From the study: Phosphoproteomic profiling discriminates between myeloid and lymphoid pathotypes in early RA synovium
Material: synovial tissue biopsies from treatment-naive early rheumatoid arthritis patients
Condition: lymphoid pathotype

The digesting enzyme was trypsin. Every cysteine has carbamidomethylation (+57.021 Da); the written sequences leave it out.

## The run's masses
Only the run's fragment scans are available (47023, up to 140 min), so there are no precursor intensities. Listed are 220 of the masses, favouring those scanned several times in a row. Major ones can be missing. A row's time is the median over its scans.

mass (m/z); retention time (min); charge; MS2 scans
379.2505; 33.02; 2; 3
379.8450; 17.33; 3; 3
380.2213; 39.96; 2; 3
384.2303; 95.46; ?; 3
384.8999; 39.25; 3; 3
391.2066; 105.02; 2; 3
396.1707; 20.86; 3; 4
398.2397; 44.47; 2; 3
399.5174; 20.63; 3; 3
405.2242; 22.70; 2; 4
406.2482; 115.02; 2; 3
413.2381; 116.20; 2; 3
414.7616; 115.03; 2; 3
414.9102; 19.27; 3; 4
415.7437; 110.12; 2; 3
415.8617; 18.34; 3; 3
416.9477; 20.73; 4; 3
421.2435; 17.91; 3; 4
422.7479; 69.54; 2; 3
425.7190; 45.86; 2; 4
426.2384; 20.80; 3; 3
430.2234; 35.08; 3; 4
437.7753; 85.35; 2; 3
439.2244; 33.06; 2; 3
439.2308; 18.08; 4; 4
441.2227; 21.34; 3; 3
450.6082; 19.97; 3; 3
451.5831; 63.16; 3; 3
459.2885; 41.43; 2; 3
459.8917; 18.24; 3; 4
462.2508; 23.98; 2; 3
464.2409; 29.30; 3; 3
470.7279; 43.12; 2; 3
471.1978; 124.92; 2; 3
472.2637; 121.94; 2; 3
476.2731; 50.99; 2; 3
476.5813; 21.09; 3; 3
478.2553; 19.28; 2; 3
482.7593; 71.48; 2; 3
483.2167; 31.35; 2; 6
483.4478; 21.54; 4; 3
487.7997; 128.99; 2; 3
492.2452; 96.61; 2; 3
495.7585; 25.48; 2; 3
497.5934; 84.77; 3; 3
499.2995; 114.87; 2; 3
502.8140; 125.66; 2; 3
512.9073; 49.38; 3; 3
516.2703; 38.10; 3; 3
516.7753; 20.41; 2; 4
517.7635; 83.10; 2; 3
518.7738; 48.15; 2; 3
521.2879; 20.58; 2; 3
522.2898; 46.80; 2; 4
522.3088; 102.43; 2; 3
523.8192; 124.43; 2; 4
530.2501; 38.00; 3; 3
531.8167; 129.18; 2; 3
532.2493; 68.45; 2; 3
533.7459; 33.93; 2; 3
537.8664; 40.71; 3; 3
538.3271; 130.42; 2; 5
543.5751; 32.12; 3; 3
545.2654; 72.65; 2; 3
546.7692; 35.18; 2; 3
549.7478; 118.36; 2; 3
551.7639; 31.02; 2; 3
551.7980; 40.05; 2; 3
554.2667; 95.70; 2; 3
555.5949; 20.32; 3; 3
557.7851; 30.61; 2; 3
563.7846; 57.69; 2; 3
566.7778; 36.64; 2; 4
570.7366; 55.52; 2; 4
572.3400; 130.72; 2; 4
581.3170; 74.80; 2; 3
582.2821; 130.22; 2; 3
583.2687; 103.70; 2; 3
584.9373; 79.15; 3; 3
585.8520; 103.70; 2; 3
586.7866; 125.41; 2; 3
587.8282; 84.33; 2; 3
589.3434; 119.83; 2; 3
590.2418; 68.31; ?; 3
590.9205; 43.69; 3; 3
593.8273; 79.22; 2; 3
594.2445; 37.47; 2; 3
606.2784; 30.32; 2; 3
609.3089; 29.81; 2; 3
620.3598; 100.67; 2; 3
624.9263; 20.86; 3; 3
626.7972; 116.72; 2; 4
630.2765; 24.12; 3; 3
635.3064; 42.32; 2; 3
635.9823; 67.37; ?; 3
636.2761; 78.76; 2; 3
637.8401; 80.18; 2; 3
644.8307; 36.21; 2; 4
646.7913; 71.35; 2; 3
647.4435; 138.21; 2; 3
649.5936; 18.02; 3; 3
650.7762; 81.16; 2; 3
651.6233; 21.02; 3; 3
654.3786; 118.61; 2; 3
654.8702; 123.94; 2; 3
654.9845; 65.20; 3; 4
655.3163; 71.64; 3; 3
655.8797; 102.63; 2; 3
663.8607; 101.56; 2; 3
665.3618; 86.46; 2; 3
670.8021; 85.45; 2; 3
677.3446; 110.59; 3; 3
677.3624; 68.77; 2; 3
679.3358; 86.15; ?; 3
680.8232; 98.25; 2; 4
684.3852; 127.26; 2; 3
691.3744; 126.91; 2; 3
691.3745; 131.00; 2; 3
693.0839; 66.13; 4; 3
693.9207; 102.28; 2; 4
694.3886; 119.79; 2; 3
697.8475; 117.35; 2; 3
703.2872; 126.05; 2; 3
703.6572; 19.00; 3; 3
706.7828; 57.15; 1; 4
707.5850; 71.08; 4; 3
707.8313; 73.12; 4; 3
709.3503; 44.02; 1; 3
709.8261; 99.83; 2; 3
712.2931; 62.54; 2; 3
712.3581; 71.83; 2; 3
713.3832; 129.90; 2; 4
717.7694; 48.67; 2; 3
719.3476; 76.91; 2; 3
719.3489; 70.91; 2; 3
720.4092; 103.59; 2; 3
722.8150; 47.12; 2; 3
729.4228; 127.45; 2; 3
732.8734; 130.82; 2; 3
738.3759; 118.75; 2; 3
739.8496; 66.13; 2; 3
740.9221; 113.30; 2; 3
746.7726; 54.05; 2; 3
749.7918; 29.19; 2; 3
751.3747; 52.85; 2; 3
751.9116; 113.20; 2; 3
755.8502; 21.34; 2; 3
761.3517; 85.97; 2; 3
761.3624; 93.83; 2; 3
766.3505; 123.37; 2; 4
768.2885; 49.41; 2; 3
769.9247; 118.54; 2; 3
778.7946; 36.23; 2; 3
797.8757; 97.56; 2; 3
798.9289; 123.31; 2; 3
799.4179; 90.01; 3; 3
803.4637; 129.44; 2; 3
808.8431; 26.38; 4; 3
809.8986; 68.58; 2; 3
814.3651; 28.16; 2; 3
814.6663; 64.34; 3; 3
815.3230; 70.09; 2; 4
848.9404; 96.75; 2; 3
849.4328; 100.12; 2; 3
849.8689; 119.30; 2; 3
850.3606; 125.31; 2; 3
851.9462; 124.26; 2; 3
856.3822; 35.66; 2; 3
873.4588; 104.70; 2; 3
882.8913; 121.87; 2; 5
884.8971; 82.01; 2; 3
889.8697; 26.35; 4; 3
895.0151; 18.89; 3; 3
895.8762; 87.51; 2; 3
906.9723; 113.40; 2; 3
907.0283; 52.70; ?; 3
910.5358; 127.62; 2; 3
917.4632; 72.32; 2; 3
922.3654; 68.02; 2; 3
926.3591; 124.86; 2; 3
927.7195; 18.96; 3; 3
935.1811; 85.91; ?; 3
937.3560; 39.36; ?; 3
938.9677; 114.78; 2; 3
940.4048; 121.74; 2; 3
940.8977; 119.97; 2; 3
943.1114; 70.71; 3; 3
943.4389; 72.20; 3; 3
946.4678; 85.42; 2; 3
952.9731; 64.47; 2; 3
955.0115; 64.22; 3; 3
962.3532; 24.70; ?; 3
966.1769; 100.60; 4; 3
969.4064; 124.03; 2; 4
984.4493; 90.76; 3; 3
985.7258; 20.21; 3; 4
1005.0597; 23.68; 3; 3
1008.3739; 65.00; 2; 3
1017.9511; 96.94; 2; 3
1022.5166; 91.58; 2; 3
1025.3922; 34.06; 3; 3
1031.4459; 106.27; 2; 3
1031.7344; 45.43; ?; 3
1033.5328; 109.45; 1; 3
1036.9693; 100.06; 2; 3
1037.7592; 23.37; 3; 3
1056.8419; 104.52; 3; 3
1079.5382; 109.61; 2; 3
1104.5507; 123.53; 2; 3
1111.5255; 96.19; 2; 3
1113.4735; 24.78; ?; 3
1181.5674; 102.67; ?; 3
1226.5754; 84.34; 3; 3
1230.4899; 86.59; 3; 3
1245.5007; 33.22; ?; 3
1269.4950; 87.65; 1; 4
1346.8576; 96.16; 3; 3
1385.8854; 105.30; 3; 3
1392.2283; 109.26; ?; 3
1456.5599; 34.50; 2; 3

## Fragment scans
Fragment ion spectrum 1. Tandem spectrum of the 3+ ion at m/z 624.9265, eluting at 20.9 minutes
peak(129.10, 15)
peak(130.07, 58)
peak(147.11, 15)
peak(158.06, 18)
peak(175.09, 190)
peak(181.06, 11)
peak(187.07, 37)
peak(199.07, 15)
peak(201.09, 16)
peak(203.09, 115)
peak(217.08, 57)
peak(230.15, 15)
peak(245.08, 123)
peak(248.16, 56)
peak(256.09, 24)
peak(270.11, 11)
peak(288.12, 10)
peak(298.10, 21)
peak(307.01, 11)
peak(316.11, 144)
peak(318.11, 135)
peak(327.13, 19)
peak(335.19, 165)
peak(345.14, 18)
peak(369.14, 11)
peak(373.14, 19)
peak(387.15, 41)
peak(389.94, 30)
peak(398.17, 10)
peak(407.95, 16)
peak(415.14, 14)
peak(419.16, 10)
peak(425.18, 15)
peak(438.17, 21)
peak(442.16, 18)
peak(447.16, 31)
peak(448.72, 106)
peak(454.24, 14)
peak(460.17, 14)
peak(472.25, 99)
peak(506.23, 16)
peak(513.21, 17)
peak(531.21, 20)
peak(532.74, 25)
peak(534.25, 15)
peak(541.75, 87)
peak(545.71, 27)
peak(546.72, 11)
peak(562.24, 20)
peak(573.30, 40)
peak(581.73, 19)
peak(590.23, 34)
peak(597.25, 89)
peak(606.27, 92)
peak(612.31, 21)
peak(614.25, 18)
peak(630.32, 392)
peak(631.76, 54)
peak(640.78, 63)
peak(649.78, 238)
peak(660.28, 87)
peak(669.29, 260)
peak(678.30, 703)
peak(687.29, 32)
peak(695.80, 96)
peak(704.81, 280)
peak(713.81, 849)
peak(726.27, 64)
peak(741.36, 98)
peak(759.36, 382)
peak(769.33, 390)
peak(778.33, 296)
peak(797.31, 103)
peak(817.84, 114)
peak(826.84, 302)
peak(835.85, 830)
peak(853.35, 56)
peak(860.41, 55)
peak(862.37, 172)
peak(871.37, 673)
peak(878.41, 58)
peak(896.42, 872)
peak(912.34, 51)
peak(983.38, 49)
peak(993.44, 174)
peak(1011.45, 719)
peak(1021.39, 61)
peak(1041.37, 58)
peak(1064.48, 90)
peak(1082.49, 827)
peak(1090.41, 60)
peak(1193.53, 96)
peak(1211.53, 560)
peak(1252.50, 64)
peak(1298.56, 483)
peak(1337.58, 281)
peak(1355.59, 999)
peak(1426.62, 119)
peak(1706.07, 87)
Marked peaks: y1 +K at 147.11 | y2 +T at 248.16 | y3 +S at 335.19 | y4 +H at 472.25 | y5 +T at 573.30 | y6 +G at 630.32 | y7 +E at 759.36 | y8 +H at 896.42 | y8++ at 448.72 | y9 +D at 1011.45 | y9++ at 506.23 | y10 +A at 1082.49 | y10++ at 541.75 | y11 +E at 1211.53 | y11++ at 606.27 | y12 +S at 1298.56 | y12++ at 649.78 | y13 +G at 1355.59 | y13++ at 678.30 | y14 +A at 1426.62 | y14++ at 713.81 | y15++ +E at 778.33 | y16++ +D at 835.85 | y17++ +A at 871.37 | b2 +MA at 203.09 | b3 +D at 318.11 | b4 +E at 447.16 | y1-H2O at 129.10 | y2-H2O at 230.15 | y4-H2O at 454.24 | y6-H2O at 612.31 | y7-H2O at 741.36 | y8-H2O at 878.41 | y9-H2O at 993.44 | y10-H2O at 1064.48 | y12-H2O++ at 640.78 | y13-H2O at 1337.58 | y13-H2O++ at 669.29 | y14-H2O++ at 704.81 | y15-H2O++ at 769.33 | y16-H2O++ at 826.84 | y17-H2O++ at 862.37 | a2 at 175.09 | a4 at 419.16 | internal-AD at 187.07 | internal-SE-H2O at 199.07 | internal-EA at 201.09 | internal-SE at 217.08 | internal-DE at 245.08 | internal-SEA-H2O at 270.11 | internal-SEA at 288.12 | internal-ADE-H2O at 298.10 | internal-ADE at 316.11 | internal-EAGS at 345.14 | internal-DEAG at 373.14 | internal-ADEA at 387.15 | internal-HEGT at 425.18
Best match: MADEAGSEADHEGTHSTK, 0.99
Protein: Fibrinogen alpha chain (FGA, P02671)

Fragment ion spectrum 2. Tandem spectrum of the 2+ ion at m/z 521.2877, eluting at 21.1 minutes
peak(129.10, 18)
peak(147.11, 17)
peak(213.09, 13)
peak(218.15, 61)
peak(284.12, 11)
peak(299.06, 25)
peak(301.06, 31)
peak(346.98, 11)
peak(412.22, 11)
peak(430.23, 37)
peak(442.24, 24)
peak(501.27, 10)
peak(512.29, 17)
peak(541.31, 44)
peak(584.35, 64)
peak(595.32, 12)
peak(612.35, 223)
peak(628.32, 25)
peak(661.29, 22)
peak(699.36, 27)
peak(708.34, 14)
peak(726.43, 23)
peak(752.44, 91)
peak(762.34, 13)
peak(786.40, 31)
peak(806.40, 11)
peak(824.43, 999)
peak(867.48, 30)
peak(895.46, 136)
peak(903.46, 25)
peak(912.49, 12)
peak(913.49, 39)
Marked peaks: y1 +K at 147.11 | y2 +A at 218.15 | y4 +PD at 430.23 | y5 +A at 501.27 | y8 +GEV at 786.40 | b4 at 442.24 | b5 +V at 541.31 | b6 +A at 612.35 | b8 +PD at 824.43 | b9 +A at 895.46 | y1-H2O at 129.10 | y4-H2O at 412.22 | b6-NH3 at 595.32 | a6 at 584.35 | prec-H2O++ at 512.29 | internal-PD at 213.09 | internal-APD at 284.12
Best match: VRGEVAPDAK, 0.99
Protein: Galectin-1 (LGALS1, P09382)

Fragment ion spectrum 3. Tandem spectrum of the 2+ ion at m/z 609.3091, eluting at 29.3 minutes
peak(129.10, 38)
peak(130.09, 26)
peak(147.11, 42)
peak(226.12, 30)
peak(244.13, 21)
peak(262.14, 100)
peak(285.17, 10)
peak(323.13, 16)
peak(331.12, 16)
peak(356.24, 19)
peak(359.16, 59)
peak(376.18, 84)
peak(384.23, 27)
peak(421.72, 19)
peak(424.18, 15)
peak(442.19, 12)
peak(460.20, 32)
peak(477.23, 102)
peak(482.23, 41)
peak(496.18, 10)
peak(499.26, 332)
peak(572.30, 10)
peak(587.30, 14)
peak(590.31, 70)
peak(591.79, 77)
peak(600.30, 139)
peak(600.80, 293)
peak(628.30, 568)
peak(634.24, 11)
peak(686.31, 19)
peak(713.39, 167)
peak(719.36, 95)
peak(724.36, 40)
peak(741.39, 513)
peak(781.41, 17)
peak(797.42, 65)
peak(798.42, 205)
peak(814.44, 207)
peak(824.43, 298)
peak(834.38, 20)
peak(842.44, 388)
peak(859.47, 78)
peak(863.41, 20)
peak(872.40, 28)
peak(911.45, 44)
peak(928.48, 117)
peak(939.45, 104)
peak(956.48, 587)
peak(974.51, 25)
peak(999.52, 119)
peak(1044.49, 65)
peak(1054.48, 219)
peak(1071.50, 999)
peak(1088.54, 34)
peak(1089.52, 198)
Marked peaks: y1 +K at 147.11 | y2 +D at 262.14 | y3 +N at 376.18 | y4 +T at 477.23 | y5 +L at 590.31 | y6 +Q[Deamidated] at 719.36 | y7 +D at 834.38 | b2 +RQ at 285.17 | b3 +V at 384.23 | b4 +D at 499.26 | b5 +Q[Deamidated] at 628.30 | b6 +L at 741.39 | b7 +T at 842.44 | b7++ at 421.72 | b8 +N at 956.48 | b9 +D at 1071.50 | y1-H2O at 129.10 | y1-NH3 at 130.09 | y2-H2O at 244.13 | y3-NH3 at 359.16 | y4-NH3 at 460.20 | y5-H2O at 572.30 | y9-NH3 at 1044.49 | b4-NH3 at 482.23 | b6-NH3 at 724.36 | b7-H2O at 824.43 | b8-NH3 at 939.45 | b9-NH3 at 1054.48 | a3 at 356.24 | a6 at 713.39 | a7 at 814.44 | a8 at 928.48 | prec-H2O++ at 600.30 | prec-NH3++ at 600.80 | internal-TND at 331.12
Best match: RQVDQ[Deamidated]LTNDK, 0.99
Protein: Vimentin (VIM, P08670)

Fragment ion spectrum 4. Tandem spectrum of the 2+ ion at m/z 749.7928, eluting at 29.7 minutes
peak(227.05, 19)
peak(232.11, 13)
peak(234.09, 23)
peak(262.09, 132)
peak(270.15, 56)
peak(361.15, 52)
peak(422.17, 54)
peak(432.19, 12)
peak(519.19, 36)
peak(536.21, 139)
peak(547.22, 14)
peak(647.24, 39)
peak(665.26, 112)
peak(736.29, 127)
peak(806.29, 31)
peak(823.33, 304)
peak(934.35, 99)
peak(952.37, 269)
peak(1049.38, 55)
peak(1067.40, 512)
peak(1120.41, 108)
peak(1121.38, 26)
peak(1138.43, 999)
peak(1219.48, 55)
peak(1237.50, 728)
Marked peaks: y3 +CDK at 422.17 | y4 +N at 536.21 | y5 +E at 665.26 | y6 +A at 736.29 | y7 +S at 823.33 | y8 +E at 952.37 | y9 +D at 1067.40 | y10 +A at 1138.43 | y11 +V at 1237.50 | b2 +TC at 262.09 | b3 +V at 361.15 | b4 +A at 432.19 | b5 +D at 547.22 | y4-NH3 at 519.19 | y5-H2O at 647.24 | y7-NH3 at 806.29 | y8-H2O at 934.35 | y11-H2O at 1219.48 | a2 at 234.09
Best match: TCVADESAENCDK, 0.99
Protein: Albumin (ALB, P02768)

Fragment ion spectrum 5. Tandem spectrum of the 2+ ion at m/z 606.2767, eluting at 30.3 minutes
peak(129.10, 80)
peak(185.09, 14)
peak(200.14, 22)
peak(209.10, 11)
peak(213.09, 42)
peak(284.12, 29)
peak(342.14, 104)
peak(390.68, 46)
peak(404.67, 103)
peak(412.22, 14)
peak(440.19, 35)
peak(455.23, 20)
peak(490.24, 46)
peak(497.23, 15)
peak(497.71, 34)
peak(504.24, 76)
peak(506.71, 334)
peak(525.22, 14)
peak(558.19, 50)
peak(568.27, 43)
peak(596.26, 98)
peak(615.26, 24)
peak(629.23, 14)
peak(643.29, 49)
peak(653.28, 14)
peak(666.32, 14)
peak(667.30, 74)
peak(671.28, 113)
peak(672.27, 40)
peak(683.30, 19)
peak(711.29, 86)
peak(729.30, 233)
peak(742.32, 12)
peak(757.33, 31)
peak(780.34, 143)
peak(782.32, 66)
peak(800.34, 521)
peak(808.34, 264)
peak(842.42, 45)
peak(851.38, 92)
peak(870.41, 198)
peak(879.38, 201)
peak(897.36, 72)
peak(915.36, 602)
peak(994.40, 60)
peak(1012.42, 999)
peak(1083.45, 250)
Marked peaks: y3 +HAD at 342.14 | y4 +L at 455.23 | y5 +C at 615.26 | y6 +G at 672.27 | y7 +G at 729.30 | y8 +A at 800.34 | y9 +D at 915.36 | y10 +P at 1012.42 | y10++ at 506.71 | y11 +A at 1083.45 | b2 +KA at 200.14 | b4 +PD at 412.22 | b8 at 757.33 | b9 +L at 870.41 | b10++ +H at 504.24 | y7-H2O at 711.29 | y8-H2O at 782.32 | y10-H2O at 994.40 | y10-H2O++ at 497.71 | a9 at 842.42 | internal-PD-CO at 185.09 | internal-HA at 209.10 | internal-PD at 213.09 | internal-APD at 284.12 | internal-PDAGGC at 558.19
Best match: KAPDAGGCLHAD, 0.99
Protein: Fibrinogen beta chain (FGB, P02675)

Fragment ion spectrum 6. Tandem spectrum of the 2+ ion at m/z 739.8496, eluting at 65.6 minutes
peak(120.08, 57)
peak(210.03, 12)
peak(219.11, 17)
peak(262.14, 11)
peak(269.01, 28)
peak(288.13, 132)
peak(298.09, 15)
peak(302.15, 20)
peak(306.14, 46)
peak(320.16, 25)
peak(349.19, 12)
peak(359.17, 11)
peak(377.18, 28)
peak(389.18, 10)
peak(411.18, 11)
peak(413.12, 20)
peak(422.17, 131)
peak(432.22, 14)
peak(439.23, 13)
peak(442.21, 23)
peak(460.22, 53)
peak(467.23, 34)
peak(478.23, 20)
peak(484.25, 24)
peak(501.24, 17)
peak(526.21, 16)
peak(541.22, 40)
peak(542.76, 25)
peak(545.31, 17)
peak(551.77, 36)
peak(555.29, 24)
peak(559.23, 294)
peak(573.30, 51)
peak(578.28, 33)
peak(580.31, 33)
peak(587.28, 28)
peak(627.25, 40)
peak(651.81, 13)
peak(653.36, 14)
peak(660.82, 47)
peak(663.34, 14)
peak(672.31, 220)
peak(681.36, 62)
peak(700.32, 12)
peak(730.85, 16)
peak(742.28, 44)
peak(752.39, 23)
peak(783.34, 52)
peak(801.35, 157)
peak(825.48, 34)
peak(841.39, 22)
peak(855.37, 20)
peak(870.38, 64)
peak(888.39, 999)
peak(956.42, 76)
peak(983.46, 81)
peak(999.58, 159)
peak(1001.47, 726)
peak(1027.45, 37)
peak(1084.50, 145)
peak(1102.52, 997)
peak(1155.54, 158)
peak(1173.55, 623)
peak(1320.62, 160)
Marked peaks: y2 +DK at 262.14 | y3 +C at 422.17 | y4 +H at 559.23 | y5 +L at 672.31 | y6 +E at 801.35 | y7 +S at 888.39 | y8 +L at 1001.47 | y8++ at 501.24 | y9 +T at 1102.52 | y9++ at 551.77 | y10 +A at 1173.55 | y10++ at 587.28 | y11 +F at 1320.62 | y11++ at 660.82 | b3 +GTF at 306.14 | b4 +A at 377.18 | b5 +T at 478.23 | y4-H2O at 541.22 | y6-H2O at 783.34 | y7-H2O at 870.38 | y8-H2O at 983.46 | y9-H2O at 1084.50 | y9-H2O++ at 542.76 | y10-H2O at 1155.54 | y10-H2O++ at 578.28 | y11-H2O++ at 651.81 | b3-H2O at 288.13 | b4-H2O at 359.17 | b5-H2O at 460.22 | b6-H2O at 573.30 | a4 at 349.19 | prec-H2O++ at 730.85 | internal-FA at 219.11 | internal-HC at 298.09 | internal-TFA-H2O at 302.15 | internal-TFA at 320.16 | internal-LHC at 411.18 | internal-HCD at 413.12 | internal-SELH at 467.23 | internal-LHCD at 526.21 | Imm-F at 120.08
Best match: GTFATLSELHCDK, 0.99
Protein: Hemoglobin subunit beta (HBB, P68871) (or a close relative)

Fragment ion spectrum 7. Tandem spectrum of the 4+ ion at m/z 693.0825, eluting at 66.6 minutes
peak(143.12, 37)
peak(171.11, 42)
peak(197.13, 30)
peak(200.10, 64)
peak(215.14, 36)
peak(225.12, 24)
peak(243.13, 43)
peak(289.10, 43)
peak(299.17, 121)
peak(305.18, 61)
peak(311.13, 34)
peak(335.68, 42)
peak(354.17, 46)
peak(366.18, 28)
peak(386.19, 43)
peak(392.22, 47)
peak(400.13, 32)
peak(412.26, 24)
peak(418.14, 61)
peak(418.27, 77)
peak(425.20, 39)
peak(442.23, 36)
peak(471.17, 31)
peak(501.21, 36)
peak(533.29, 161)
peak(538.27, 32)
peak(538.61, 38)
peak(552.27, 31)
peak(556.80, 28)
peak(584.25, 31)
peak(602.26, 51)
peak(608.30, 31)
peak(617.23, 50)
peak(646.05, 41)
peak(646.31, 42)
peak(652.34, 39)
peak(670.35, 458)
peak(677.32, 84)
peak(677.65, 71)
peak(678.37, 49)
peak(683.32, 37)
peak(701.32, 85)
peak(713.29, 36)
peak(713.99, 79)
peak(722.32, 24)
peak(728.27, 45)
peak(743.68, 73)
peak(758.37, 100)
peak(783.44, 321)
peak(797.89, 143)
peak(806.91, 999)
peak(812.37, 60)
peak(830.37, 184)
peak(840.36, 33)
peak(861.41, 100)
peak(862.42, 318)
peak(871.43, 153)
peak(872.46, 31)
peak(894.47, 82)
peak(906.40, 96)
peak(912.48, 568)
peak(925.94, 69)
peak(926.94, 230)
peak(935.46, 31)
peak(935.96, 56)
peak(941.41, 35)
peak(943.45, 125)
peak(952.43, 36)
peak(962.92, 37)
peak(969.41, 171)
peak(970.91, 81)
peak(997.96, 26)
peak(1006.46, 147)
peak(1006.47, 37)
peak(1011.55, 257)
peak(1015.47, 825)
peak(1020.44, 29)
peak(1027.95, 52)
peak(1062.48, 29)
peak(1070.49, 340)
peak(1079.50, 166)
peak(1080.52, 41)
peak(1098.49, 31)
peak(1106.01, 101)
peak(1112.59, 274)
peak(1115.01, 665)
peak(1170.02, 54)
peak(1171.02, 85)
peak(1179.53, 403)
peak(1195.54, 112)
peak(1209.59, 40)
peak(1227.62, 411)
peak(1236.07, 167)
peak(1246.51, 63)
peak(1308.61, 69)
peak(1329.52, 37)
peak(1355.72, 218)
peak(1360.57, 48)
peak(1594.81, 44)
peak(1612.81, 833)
Marked peaks: y3 +TGK at 305.18 | y4 +I at 418.27 | y5 +D at 533.29 | y6 +H at 670.35 | y6++ at 335.68 | y7 +I at 783.44 | y7++ at 392.22 | y8 +Q[Deamidated] at 912.48 | y9 +V at 1011.55 | y10 +T at 1112.59 | y10++ at 556.80 | y11 +D at 1227.62 | y12 +K at 1355.72 | y12++ at 678.37 | y13++ +C at 758.37 | y14 +P at 1612.81 | y14++ at 806.91 | y14+++ at 538.27 | y15++ +E at 871.43 | y16++ +Q at 935.46 | y17++ +C at 1015.47 | y17+++ at 677.32 | y18++ +Q at 1079.50 | y19++ +A at 1115.01 | y19+++ at 743.68 | y20++ +E at 1179.53 | y21++ +L at 1236.07 | b2 +VA at 171.11 | b3 +Q at 299.17 | b4 +L at 412.26 | y6-H2O at 652.34 | y8-H2O at 894.47 | y14-H2O at 1594.81 | y14-H2O++ at 797.89 | y15-H2O++ at 862.42 | y16-NH3++ at 926.94 | y17-H2O++ at 1006.47 | y18-H2O++ at 1070.49 | y19-H2O++ at 1106.01 | y20-NH3++ at 1171.02 | a2 at 143.12 | internal-IT-H2O at 197.13 | internal-AQ at 200.10 | internal-IT at 215.14 | internal-LE-H2O at 225.12 | internal-LE at 243.13 | internal-QC at 289.10 | internal-IHD at 366.18 | internal-PCK at 386.19 | internal-CQE-H2O at 400.13 | internal-CQE at 418.14 | internal-AQLE at 442.23 | internal-PCKD at 501.21 | internal-PCKDT at 602.26 | y14+++ isotope at 538.61 | y16++ isotope at 935.96
Best match: VAQLEAQCQEPCKDTVQ[Deamidated]IHDITGK, 0.99
Protein: Fibrinogen gamma chain (FGG, P02679)

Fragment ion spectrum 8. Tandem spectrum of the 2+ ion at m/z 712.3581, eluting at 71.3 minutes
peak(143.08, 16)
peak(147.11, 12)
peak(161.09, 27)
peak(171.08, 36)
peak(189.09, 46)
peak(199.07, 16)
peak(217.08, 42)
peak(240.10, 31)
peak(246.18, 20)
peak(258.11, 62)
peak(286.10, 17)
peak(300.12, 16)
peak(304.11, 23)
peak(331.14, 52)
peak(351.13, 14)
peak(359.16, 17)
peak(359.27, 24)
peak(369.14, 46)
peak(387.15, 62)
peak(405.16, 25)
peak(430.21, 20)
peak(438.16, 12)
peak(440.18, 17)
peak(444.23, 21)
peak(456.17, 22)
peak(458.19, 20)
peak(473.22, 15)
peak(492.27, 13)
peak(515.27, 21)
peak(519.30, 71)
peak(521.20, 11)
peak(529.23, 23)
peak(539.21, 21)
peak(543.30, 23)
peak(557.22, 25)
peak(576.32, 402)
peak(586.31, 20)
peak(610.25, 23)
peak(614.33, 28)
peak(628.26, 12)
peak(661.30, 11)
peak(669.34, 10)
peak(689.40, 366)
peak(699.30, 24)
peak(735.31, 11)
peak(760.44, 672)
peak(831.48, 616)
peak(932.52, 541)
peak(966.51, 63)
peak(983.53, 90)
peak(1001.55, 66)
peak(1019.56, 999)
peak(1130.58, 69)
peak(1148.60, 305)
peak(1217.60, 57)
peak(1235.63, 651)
Marked peaks: y1 +K at 147.11 | y2 +V at 246.18 | y3 +L at 359.27 | y4 +C at 519.30 | y5 +G at 576.32 | y6 +L at 689.40 | y7 +A at 760.44 | y8 +A at 831.48 | y9 +T at 932.52 | y10 +S at 1019.56 | y11 +E at 1148.60 | y12 +S at 1235.63 | b2 +ST at 189.09 | b4 +SE at 405.16 | b8 at 735.31 | y10-H2O at 1001.55 | y11-H2O at 1130.58 | b2-H2O at 171.08 | b3-H2O at 258.11 | b4-H2O at 387.15 | a2 at 161.09 | internal-AA at 143.08 | internal-SE-H2O at 199.07 | internal-SE at 217.08 | internal-SES-H2O at 286.10 | internal-SES at 304.11 | internal-LGC at 331.14 | internal-GCLV at 430.21
Best match: STSESTAALGCLVK, 0.99
Protein: Immunoglobulin heavy constant gamma 2 (IGHG2, P01859) (or a close relative)

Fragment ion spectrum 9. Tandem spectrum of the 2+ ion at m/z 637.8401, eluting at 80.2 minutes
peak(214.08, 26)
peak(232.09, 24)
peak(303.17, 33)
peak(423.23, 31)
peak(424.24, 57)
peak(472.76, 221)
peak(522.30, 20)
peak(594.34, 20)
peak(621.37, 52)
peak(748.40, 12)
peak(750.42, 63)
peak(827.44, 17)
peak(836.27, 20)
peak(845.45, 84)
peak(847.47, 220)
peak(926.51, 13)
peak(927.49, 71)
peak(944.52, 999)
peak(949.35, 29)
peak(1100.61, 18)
Marked peaks: y4 at 522.30 | y5 +V at 621.37 | y6 +E at 750.42 | y7 +P at 847.47 | y7++ at 424.24 | y8 +P at 944.52 | y8++ at 472.76 | y10 +GV at 1100.61 | b3 +SSG at 232.09 | y8-H2O at 926.51 | y8-NH3 at 927.49 | b3-H2O at 214.08
Best match: SSGVPPEVFTRV, 0.99
Protein: Cathepsin G (CTSG, P08311)

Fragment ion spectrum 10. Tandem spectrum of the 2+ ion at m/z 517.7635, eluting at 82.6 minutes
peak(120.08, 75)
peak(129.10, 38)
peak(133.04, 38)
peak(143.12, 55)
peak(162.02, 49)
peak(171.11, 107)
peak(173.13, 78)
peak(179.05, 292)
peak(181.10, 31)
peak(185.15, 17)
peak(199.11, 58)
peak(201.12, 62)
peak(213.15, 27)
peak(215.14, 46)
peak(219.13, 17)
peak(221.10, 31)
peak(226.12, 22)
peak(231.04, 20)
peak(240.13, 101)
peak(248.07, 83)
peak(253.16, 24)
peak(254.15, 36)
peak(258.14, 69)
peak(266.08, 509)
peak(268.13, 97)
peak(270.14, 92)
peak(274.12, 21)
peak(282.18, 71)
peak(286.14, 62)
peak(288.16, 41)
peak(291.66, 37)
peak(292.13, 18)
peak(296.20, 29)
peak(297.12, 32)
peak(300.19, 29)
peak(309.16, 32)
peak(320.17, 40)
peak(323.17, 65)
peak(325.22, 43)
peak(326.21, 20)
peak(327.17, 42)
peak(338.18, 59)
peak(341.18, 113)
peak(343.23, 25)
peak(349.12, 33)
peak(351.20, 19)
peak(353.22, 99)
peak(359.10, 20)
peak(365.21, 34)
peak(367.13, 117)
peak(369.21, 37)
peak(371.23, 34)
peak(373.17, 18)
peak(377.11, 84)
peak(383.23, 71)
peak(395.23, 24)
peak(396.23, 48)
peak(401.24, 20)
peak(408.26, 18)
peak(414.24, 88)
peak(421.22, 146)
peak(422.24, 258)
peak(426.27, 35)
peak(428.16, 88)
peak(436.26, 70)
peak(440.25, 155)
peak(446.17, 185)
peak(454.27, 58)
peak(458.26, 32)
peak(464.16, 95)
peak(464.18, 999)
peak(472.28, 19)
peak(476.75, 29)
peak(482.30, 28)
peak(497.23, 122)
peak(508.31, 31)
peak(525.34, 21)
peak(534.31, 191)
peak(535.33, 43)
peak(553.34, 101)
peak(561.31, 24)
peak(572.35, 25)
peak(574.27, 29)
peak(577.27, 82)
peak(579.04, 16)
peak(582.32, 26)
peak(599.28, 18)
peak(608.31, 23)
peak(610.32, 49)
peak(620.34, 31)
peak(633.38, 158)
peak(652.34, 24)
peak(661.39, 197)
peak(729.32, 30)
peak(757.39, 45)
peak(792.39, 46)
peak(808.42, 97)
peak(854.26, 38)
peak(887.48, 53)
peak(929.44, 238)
Marked peaks: y1 +C at 179.05 | y2 +S at 266.08 | y3 +T at 367.13 | y4 +P at 464.18 | y5 +L at 577.27 | b2 +VA at 171.11 | b3 +S at 258.14 | b4 +I at 371.23 | b5 +S at 458.26 | y2-H2O at 248.07 | y3-H2O at 349.12 | y4-H2O at 446.17 | b3-H2O at 240.13 | b4-H2O at 353.22 | b5-H2O at 440.25 | b6-H2O at 553.34 | a2 at 143.12 | a4 at 343.23 | internal-SI-CO at 173.13 | internal-PT-H2O at 181.10 | internal-PT at 199.11 | internal-SI at 201.12 | internal-PTS-H2O at 268.13 | internal-SIS-H2O at 270.14 | internal-PTS at 286.14 | internal-SIS at 288.16 | internal-SISL at 401.24 | Imm-C(cam) at 133.04
Best match: VASISLPTSC, 0.99
Protein: Serine protease 1 (PRSS1, P00760, Bos taurus), a common contaminant

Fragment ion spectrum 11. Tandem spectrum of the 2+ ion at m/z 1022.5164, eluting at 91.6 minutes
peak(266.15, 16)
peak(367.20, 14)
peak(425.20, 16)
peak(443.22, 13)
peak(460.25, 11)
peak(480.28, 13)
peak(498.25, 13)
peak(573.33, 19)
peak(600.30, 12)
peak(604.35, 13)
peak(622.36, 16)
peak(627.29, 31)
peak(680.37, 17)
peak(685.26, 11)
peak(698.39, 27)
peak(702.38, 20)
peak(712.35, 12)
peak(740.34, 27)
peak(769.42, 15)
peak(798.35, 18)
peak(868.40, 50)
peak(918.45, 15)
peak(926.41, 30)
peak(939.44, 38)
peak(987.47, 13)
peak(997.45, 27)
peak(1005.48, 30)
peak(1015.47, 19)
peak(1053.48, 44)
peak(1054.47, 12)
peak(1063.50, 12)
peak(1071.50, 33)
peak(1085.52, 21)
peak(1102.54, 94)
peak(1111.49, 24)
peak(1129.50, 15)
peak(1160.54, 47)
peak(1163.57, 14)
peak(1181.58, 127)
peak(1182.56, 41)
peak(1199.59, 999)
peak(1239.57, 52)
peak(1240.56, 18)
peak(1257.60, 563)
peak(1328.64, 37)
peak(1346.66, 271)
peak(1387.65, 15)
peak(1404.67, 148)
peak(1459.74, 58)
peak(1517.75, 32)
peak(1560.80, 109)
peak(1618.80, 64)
Marked peaks: y4 at 460.25 | y5 +L at 573.33 | y6 +E at 702.38 | y8 +SE at 918.45 | y9 +S at 1005.48 | y10 +P at 1102.54 | y11 +P at 1199.59 | y11++ at 600.30 | y12 +F at 1346.66 | y13 +L at 1459.74 | y14 +T at 1560.80 | y9-H2O at 987.47 | y10-NH3 at 1085.52 | y11-H2O at 1181.58 | y11-NH3 at 1182.56 | y12-H2O at 1328.64
Best match: AN[Deamidated]PTVTLFPPSSEELQANK, 0.95
Protein: Immunoglobulin lambda-1 light chain (P0DOX8) (or a close relative)

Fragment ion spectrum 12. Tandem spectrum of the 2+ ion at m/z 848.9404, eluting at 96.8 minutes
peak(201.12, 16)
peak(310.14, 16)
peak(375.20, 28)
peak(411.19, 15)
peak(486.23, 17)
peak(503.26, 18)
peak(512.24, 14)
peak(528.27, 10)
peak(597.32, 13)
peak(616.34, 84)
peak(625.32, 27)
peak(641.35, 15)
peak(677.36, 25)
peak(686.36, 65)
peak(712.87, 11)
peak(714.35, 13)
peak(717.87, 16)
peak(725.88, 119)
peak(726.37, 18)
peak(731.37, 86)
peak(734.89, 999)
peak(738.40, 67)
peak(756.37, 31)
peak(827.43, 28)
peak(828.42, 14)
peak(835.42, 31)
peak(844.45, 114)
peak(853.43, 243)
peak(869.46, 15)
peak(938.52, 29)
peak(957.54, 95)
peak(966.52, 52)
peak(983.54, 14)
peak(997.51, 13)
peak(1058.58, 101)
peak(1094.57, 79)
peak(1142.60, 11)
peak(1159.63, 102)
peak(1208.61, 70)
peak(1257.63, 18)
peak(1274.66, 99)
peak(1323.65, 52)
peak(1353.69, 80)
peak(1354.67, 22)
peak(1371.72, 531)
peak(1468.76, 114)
Marked peaks: y3 +NNK at 375.20 | y4 +Q at 503.26 | y5 +L at 616.34 | y6 +D at 731.37 | y7 +L at 844.45 | y8 +L at 957.54 | y9 +T at 1058.58 | y10 +T at 1159.63 | y11 +D at 1274.66 | y12 +P at 1371.72 | y12++ at 686.36 | y13 +P at 1468.76 | y13++ at 734.89 | b8 at 853.43 | b9 +L at 966.52 | y4-NH3 at 486.23 | y6-NH3 at 714.35 | y7-NH3 at 827.43 | y10-NH3 at 1142.60 | y11-NH3 at 1257.63 | y12-H2O++ at 677.36 | y13-H2O++ at 725.88 | y13-NH3++ at 726.37 | b8-H2O at 835.42 | a2 at 201.12 | a9 at 938.52 | internal-PPD at 310.14 | internal-PPDT at 411.19 | internal-PPDTT at 512.24 | internal-PDTTL at 528.27 | internal-PPDTTL at 625.32 | internal-PDTTLL at 641.35
Best match: DLPPDTTLLDLQNNK, 0.99
Protein: Decorin (DCN, P07585)

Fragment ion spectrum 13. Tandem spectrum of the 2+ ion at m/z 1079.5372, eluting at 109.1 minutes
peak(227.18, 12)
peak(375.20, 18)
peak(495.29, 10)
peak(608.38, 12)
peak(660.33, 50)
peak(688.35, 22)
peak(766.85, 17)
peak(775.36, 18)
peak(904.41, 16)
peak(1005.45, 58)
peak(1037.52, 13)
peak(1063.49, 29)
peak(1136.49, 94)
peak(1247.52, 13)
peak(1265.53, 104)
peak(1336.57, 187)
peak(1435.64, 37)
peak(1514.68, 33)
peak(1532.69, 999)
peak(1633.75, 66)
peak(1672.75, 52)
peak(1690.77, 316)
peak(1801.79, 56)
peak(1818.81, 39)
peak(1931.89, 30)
Marked peaks: y3 +AER at 375.20 | y6 +AVD at 660.33 | y7 +D at 775.36 | y8 +E at 904.41 | y9 +T at 1005.45 | y10 +M at 1136.49 | y11 +Q[Deamidated] at 1265.53 | y12 +A at 1336.57 | y13 +V at 1435.64 | y14 +P at 1532.69 | y14++ at 766.85 | y15 +T at 1633.75 | y16 +G at 1690.77 | y17 +Q at 1818.81 | y18 +L at 1931.89 | b2 +IL at 227.18 | y11-H2O at 1247.52 | y14-H2O at 1514.68 | y16-H2O at 1672.75 | y17-NH3 at 1801.79 | b6-H2O at 608.38
Best match: ILLQGTPVAQ[Deamidated]MTEDAVDAER, 0.99
Protein: Complement C3 (C3, P01024)

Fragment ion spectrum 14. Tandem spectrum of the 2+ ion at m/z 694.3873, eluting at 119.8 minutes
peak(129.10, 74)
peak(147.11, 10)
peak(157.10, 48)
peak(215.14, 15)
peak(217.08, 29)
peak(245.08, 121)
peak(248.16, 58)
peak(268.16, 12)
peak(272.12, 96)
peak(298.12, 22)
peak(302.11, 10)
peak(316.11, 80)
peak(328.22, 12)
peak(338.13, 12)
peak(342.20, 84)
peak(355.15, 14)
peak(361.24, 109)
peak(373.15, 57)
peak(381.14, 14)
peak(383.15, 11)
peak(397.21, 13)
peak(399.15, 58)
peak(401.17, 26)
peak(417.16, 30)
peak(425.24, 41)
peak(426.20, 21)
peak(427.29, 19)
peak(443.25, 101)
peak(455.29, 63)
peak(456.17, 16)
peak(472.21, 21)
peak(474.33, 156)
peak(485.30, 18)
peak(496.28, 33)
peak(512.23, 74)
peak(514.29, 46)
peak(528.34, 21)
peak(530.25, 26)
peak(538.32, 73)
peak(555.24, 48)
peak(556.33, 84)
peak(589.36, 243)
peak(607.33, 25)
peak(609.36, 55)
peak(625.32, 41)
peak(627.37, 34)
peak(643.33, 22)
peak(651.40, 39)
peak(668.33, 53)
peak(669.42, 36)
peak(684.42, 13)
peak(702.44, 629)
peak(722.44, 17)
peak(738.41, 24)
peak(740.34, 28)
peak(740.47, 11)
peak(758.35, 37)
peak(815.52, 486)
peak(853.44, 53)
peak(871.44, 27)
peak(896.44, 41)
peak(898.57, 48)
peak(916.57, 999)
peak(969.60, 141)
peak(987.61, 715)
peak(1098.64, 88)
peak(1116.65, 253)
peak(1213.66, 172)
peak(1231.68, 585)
Marked peaks: y1 +K at 147.11 | y2 +T at 248.16 | y3 +L at 361.24 | y4 +I at 474.33 | y5 +D at 589.36 | y6 +I at 702.44 | y7 +I at 815.52 | y8 +T at 916.57 | y9 +A at 987.61 | y10 +E at 1116.65 | y11 +D at 1231.68 | b2 +GV at 157.10 | b3 +D at 272.12 | b4 +E at 401.17 | b5 +A at 472.21 | y6-H2O at 684.42 | y8-H2O at 898.57 | y9-H2O at 969.60 | y9-H2O++ at 485.30 | y10-H2O at 1098.64 | y11-H2O at 1213.66 | y11-H2O++ at 607.33 | b4-H2O at 383.15 | b6-H2O at 555.24 | b7-H2O at 668.33 | b9-H2O at 896.44 | a2 at 129.10 | internal-TI at 215.14 | internal-DE-CO at 217.08 | internal-DE at 245.08 | internal-DEA at 316.11 | internal-TII at 328.22 | internal-IID at 342.20 | internal-DEAT at 417.16 | internal-TIID at 443.25 | internal-IIDI at 455.29
Best match: GVDEATIIDILTK, 0.99
Protein: Annexin A1 (ANXA1, P04083)

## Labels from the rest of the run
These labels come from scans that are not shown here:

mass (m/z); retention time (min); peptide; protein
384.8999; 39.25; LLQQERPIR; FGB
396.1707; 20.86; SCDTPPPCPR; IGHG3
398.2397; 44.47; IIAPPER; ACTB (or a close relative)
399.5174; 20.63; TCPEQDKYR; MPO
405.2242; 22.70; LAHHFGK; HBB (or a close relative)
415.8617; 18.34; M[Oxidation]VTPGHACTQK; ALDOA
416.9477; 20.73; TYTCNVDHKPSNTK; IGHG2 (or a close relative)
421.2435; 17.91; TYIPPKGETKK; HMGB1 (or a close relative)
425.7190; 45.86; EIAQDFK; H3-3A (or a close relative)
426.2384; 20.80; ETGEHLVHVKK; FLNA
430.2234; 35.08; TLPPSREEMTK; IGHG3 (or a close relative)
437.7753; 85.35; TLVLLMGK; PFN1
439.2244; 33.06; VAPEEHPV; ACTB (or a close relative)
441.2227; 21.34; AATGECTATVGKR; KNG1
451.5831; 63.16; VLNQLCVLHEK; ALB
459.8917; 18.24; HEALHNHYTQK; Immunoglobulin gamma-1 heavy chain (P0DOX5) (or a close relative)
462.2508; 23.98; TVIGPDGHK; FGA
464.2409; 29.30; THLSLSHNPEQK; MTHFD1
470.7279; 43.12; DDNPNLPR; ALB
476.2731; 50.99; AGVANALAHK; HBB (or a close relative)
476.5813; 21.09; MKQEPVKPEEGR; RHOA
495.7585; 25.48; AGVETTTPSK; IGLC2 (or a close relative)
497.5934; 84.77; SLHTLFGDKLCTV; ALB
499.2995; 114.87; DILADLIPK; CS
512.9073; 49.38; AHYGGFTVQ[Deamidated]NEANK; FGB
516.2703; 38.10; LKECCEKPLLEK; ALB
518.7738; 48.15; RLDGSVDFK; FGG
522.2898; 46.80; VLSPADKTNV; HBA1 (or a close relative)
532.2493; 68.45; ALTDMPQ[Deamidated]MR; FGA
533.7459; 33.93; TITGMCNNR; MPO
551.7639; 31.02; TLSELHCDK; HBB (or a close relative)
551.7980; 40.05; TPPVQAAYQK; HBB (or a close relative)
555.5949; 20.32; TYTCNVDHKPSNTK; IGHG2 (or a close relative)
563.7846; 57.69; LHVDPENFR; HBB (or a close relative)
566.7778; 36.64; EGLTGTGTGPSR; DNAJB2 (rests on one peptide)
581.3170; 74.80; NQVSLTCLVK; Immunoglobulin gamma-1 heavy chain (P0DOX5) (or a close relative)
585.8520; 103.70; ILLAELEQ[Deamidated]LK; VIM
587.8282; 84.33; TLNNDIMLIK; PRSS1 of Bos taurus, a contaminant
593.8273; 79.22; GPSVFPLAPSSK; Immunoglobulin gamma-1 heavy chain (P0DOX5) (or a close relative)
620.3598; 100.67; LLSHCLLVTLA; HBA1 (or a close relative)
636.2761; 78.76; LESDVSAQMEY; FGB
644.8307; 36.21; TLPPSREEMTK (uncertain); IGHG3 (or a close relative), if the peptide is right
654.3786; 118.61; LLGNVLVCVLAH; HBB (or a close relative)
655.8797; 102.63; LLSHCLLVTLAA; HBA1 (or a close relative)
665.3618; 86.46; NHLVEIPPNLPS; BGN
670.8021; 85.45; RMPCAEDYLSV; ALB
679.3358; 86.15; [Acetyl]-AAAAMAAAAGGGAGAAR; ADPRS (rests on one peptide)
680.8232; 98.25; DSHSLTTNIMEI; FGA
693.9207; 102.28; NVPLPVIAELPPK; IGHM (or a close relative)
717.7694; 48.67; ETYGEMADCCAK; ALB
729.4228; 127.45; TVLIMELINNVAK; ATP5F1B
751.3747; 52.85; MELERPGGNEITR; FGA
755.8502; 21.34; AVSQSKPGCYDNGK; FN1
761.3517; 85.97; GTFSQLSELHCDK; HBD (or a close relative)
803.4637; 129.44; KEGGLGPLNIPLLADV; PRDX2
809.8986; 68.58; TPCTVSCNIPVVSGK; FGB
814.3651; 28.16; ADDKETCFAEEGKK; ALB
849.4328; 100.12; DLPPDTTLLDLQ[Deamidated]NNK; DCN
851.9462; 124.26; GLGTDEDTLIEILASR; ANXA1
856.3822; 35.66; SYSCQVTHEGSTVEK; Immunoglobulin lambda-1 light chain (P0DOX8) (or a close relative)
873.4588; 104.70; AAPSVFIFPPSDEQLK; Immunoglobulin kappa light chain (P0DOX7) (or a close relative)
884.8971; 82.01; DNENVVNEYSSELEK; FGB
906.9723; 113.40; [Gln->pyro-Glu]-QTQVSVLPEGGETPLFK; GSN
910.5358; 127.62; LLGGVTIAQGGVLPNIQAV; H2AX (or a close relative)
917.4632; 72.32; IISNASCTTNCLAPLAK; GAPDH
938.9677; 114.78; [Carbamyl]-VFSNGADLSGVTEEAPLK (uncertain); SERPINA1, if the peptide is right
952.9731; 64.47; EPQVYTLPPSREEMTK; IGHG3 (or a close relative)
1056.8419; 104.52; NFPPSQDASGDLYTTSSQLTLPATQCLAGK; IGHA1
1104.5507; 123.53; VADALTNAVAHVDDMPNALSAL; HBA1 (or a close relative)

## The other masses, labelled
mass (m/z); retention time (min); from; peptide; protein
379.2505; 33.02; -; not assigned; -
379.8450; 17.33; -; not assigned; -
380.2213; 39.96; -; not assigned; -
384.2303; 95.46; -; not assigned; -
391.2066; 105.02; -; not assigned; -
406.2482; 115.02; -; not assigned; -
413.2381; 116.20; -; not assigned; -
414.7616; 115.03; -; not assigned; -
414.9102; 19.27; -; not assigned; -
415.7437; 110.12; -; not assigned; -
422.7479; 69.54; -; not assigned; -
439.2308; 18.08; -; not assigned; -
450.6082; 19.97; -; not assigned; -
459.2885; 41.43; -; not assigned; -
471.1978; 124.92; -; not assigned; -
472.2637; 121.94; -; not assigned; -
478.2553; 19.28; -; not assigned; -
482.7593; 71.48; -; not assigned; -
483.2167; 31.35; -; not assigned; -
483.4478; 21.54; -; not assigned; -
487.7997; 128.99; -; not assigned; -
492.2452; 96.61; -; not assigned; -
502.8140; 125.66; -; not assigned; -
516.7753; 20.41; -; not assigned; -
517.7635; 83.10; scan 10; VASISLPTSC; PRSS1 of Bos taurus, a contaminant
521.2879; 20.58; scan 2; VRGEVAPDAK; LGALS1
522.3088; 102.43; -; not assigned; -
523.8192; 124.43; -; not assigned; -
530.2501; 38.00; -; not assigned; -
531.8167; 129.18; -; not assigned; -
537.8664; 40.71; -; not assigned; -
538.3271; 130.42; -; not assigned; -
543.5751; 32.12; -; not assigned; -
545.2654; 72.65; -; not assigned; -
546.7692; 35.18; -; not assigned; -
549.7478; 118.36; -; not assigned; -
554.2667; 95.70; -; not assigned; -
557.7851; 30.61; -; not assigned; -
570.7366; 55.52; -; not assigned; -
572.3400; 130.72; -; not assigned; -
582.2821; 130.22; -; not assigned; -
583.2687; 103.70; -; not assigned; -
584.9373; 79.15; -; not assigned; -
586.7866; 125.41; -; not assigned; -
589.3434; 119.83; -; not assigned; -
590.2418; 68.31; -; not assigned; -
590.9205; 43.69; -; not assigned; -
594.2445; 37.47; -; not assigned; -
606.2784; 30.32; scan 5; KAPDAGGCLHAD; FGB
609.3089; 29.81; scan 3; RQVDQ[Deamidated]LTNDK; VIM
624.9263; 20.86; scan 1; MADEAGSEADHEGTHSTK; FGA
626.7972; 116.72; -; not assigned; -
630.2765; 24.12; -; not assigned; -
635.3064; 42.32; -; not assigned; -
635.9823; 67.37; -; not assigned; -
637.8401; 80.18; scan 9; SSGVPPEVFTRV; CTSG
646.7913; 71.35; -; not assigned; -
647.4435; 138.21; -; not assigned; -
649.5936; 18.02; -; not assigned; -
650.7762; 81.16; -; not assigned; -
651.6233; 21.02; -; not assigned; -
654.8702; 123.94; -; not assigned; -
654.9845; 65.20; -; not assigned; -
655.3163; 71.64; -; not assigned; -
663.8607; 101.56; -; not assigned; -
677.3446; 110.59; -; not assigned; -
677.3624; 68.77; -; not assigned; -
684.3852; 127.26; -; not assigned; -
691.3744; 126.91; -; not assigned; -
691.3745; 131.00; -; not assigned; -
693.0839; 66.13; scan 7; VAQLEAQCQEPCKDTVQ[Deamidated]IHDITGK; FGG
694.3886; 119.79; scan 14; GVDEATIIDILTK; ANXA1
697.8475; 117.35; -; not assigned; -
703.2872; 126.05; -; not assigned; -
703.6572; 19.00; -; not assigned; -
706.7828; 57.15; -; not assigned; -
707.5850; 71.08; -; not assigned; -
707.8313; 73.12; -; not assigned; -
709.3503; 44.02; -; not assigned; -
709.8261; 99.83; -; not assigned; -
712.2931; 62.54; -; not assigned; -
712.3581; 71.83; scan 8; STSESTAALGCLVK; IGHG2 (or a close relative)
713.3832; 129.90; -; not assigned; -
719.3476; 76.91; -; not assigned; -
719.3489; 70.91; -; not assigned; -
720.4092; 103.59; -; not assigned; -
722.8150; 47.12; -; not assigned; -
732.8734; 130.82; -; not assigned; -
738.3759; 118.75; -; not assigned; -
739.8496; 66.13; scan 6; GTFATLSELHCDK; HBB (or a close relative)
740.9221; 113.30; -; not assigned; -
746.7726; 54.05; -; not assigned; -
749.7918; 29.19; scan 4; TCVADESAENCDK; ALB
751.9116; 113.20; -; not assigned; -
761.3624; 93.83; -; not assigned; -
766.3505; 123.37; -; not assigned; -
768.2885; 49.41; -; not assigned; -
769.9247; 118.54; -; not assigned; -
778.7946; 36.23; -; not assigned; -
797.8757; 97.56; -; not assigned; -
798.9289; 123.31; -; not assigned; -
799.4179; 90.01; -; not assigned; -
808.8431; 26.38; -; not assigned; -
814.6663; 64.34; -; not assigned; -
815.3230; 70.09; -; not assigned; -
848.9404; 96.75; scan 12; DLPPDTTLLDLQNNK; DCN
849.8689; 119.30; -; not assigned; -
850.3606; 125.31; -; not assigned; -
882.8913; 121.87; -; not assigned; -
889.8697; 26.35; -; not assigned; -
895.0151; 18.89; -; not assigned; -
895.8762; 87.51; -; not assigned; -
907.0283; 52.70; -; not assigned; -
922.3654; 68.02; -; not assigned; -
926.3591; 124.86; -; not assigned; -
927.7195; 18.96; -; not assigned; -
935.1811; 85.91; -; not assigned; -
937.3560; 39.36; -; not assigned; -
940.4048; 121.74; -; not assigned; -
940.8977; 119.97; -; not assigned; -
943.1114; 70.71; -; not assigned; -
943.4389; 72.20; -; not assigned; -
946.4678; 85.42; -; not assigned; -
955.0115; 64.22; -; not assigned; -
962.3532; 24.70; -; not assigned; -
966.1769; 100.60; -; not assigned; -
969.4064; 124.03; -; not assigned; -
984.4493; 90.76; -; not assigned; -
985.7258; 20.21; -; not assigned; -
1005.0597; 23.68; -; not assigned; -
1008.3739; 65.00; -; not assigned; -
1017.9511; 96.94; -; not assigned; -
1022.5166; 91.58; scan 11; AN[Deamidated]PTVTLFPPSSEELQANK; Immunoglobulin lambda-1 light chain (P0DOX8) (or a close relative)
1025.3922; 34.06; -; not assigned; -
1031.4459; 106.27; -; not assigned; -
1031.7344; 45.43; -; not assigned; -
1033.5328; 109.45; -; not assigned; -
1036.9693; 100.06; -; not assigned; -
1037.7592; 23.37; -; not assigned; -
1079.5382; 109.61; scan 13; ILLQGTPVAQ[Deamidated]MTEDAVDAER; C3
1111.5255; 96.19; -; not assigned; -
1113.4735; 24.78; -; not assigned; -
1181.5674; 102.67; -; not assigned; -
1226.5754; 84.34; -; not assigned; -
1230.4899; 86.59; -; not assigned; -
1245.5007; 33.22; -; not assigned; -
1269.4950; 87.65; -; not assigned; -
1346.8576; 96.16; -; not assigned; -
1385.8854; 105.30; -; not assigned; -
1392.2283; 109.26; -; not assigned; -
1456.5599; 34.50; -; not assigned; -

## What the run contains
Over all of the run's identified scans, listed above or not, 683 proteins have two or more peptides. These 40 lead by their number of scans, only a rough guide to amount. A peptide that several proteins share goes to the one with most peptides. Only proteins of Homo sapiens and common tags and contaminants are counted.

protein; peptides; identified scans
Albumin (ALB, P02768); 137; 561
Hemoglobin subunit beta (HBB, P68871); 42; 476
Hemoglobin subunit alpha (HBA1, P69905); 65; 367
Fibrinogen alpha chain (FGA, P02671); 63; 230
Fibrinogen gamma chain (FGG, P02679); 61; 196
Vimentin (VIM, P08670); 53; 161
Fibrinogen beta chain (FGB, P02675); 65; 159
Fibronectin (FN1, P02751); 71; 143
Actin, cytoplasmic 1 (ACTB, P60709); 38; 136
Myosin-9 (MYH9, P35579); 76; 104
Neuroblast differentiation-associated protein AHNAK (AHNAK, Q09666); 85; 98
Alpha-1-antitrypsin (SERPINA1, P01009); 36; 90
Immunoglobulin kappa light chain (P0DOX7) (or a close relative); 23; 90
Haptoglobin (HP, P00738); 31; 88
Immunoglobulin gamma-1 heavy chain (P0DOX5); 25; 79
Talin-1 (TLN1, Q9Y490); 63; 77
Complement C3 (C3, P01024); 49; 76
Collagen alpha-3(VI) chain (COL6A3, P12111); 55; 73
Serine protease 1 (PRSS1, P00760, Bos taurus), a common contaminant; 27; 65
Apolipoprotein A-I (APOA1, P02647); 27; 63
Filamin-A (FLNA, P21333); 41; 61
Serotransferrin (TF, P02787); 35; 59
Lactotransferrin (LTF, P02788); 30; 58
Prelamin-A/C (LMNA, P02545); 33; 54
Immunoglobulin heavy constant gamma 3 (IGHG3, P01860); 9; 49
Apolipoprotein B-100 (APOB, P04114); 37; 46
Plectin (PLEC, Q15149); 40; 43
Glyceraldehyde-3-phosphate dehydrogenase (GAPDH, P04406); 18; 43
Immunoglobulin lambda-1 light chain (P0DOX8) (or a close relative); 12; 42
Collagen alpha-1(III) chain (COL3A1, P02461); 27; 39
Pyruvate kinase PKM (PKM, P14618); 27; 39
Alpha-enolase (ENO1, P06733); 20; 38
Collagen alpha-1(I) chain (COL1A1, P02452); 23; 35
Immunoglobulin lambda constant 2 (IGLC2, P0DOY2) (or a close relative); 3; 34
Myeloperoxidase (MPO, P05164); 18; 32
Carbonic anhydrase 1 (CA1, P00915); 14; 32
Endoplasmin (HSP90B1, P14625); 26; 31
Plasminogen (PLG, P00747); 20; 31
Annexin A1 (ANXA1, P04083); 18; 31
Immunoglobulin heavy constant alpha 1 (IGHA1, P01876); 12; 31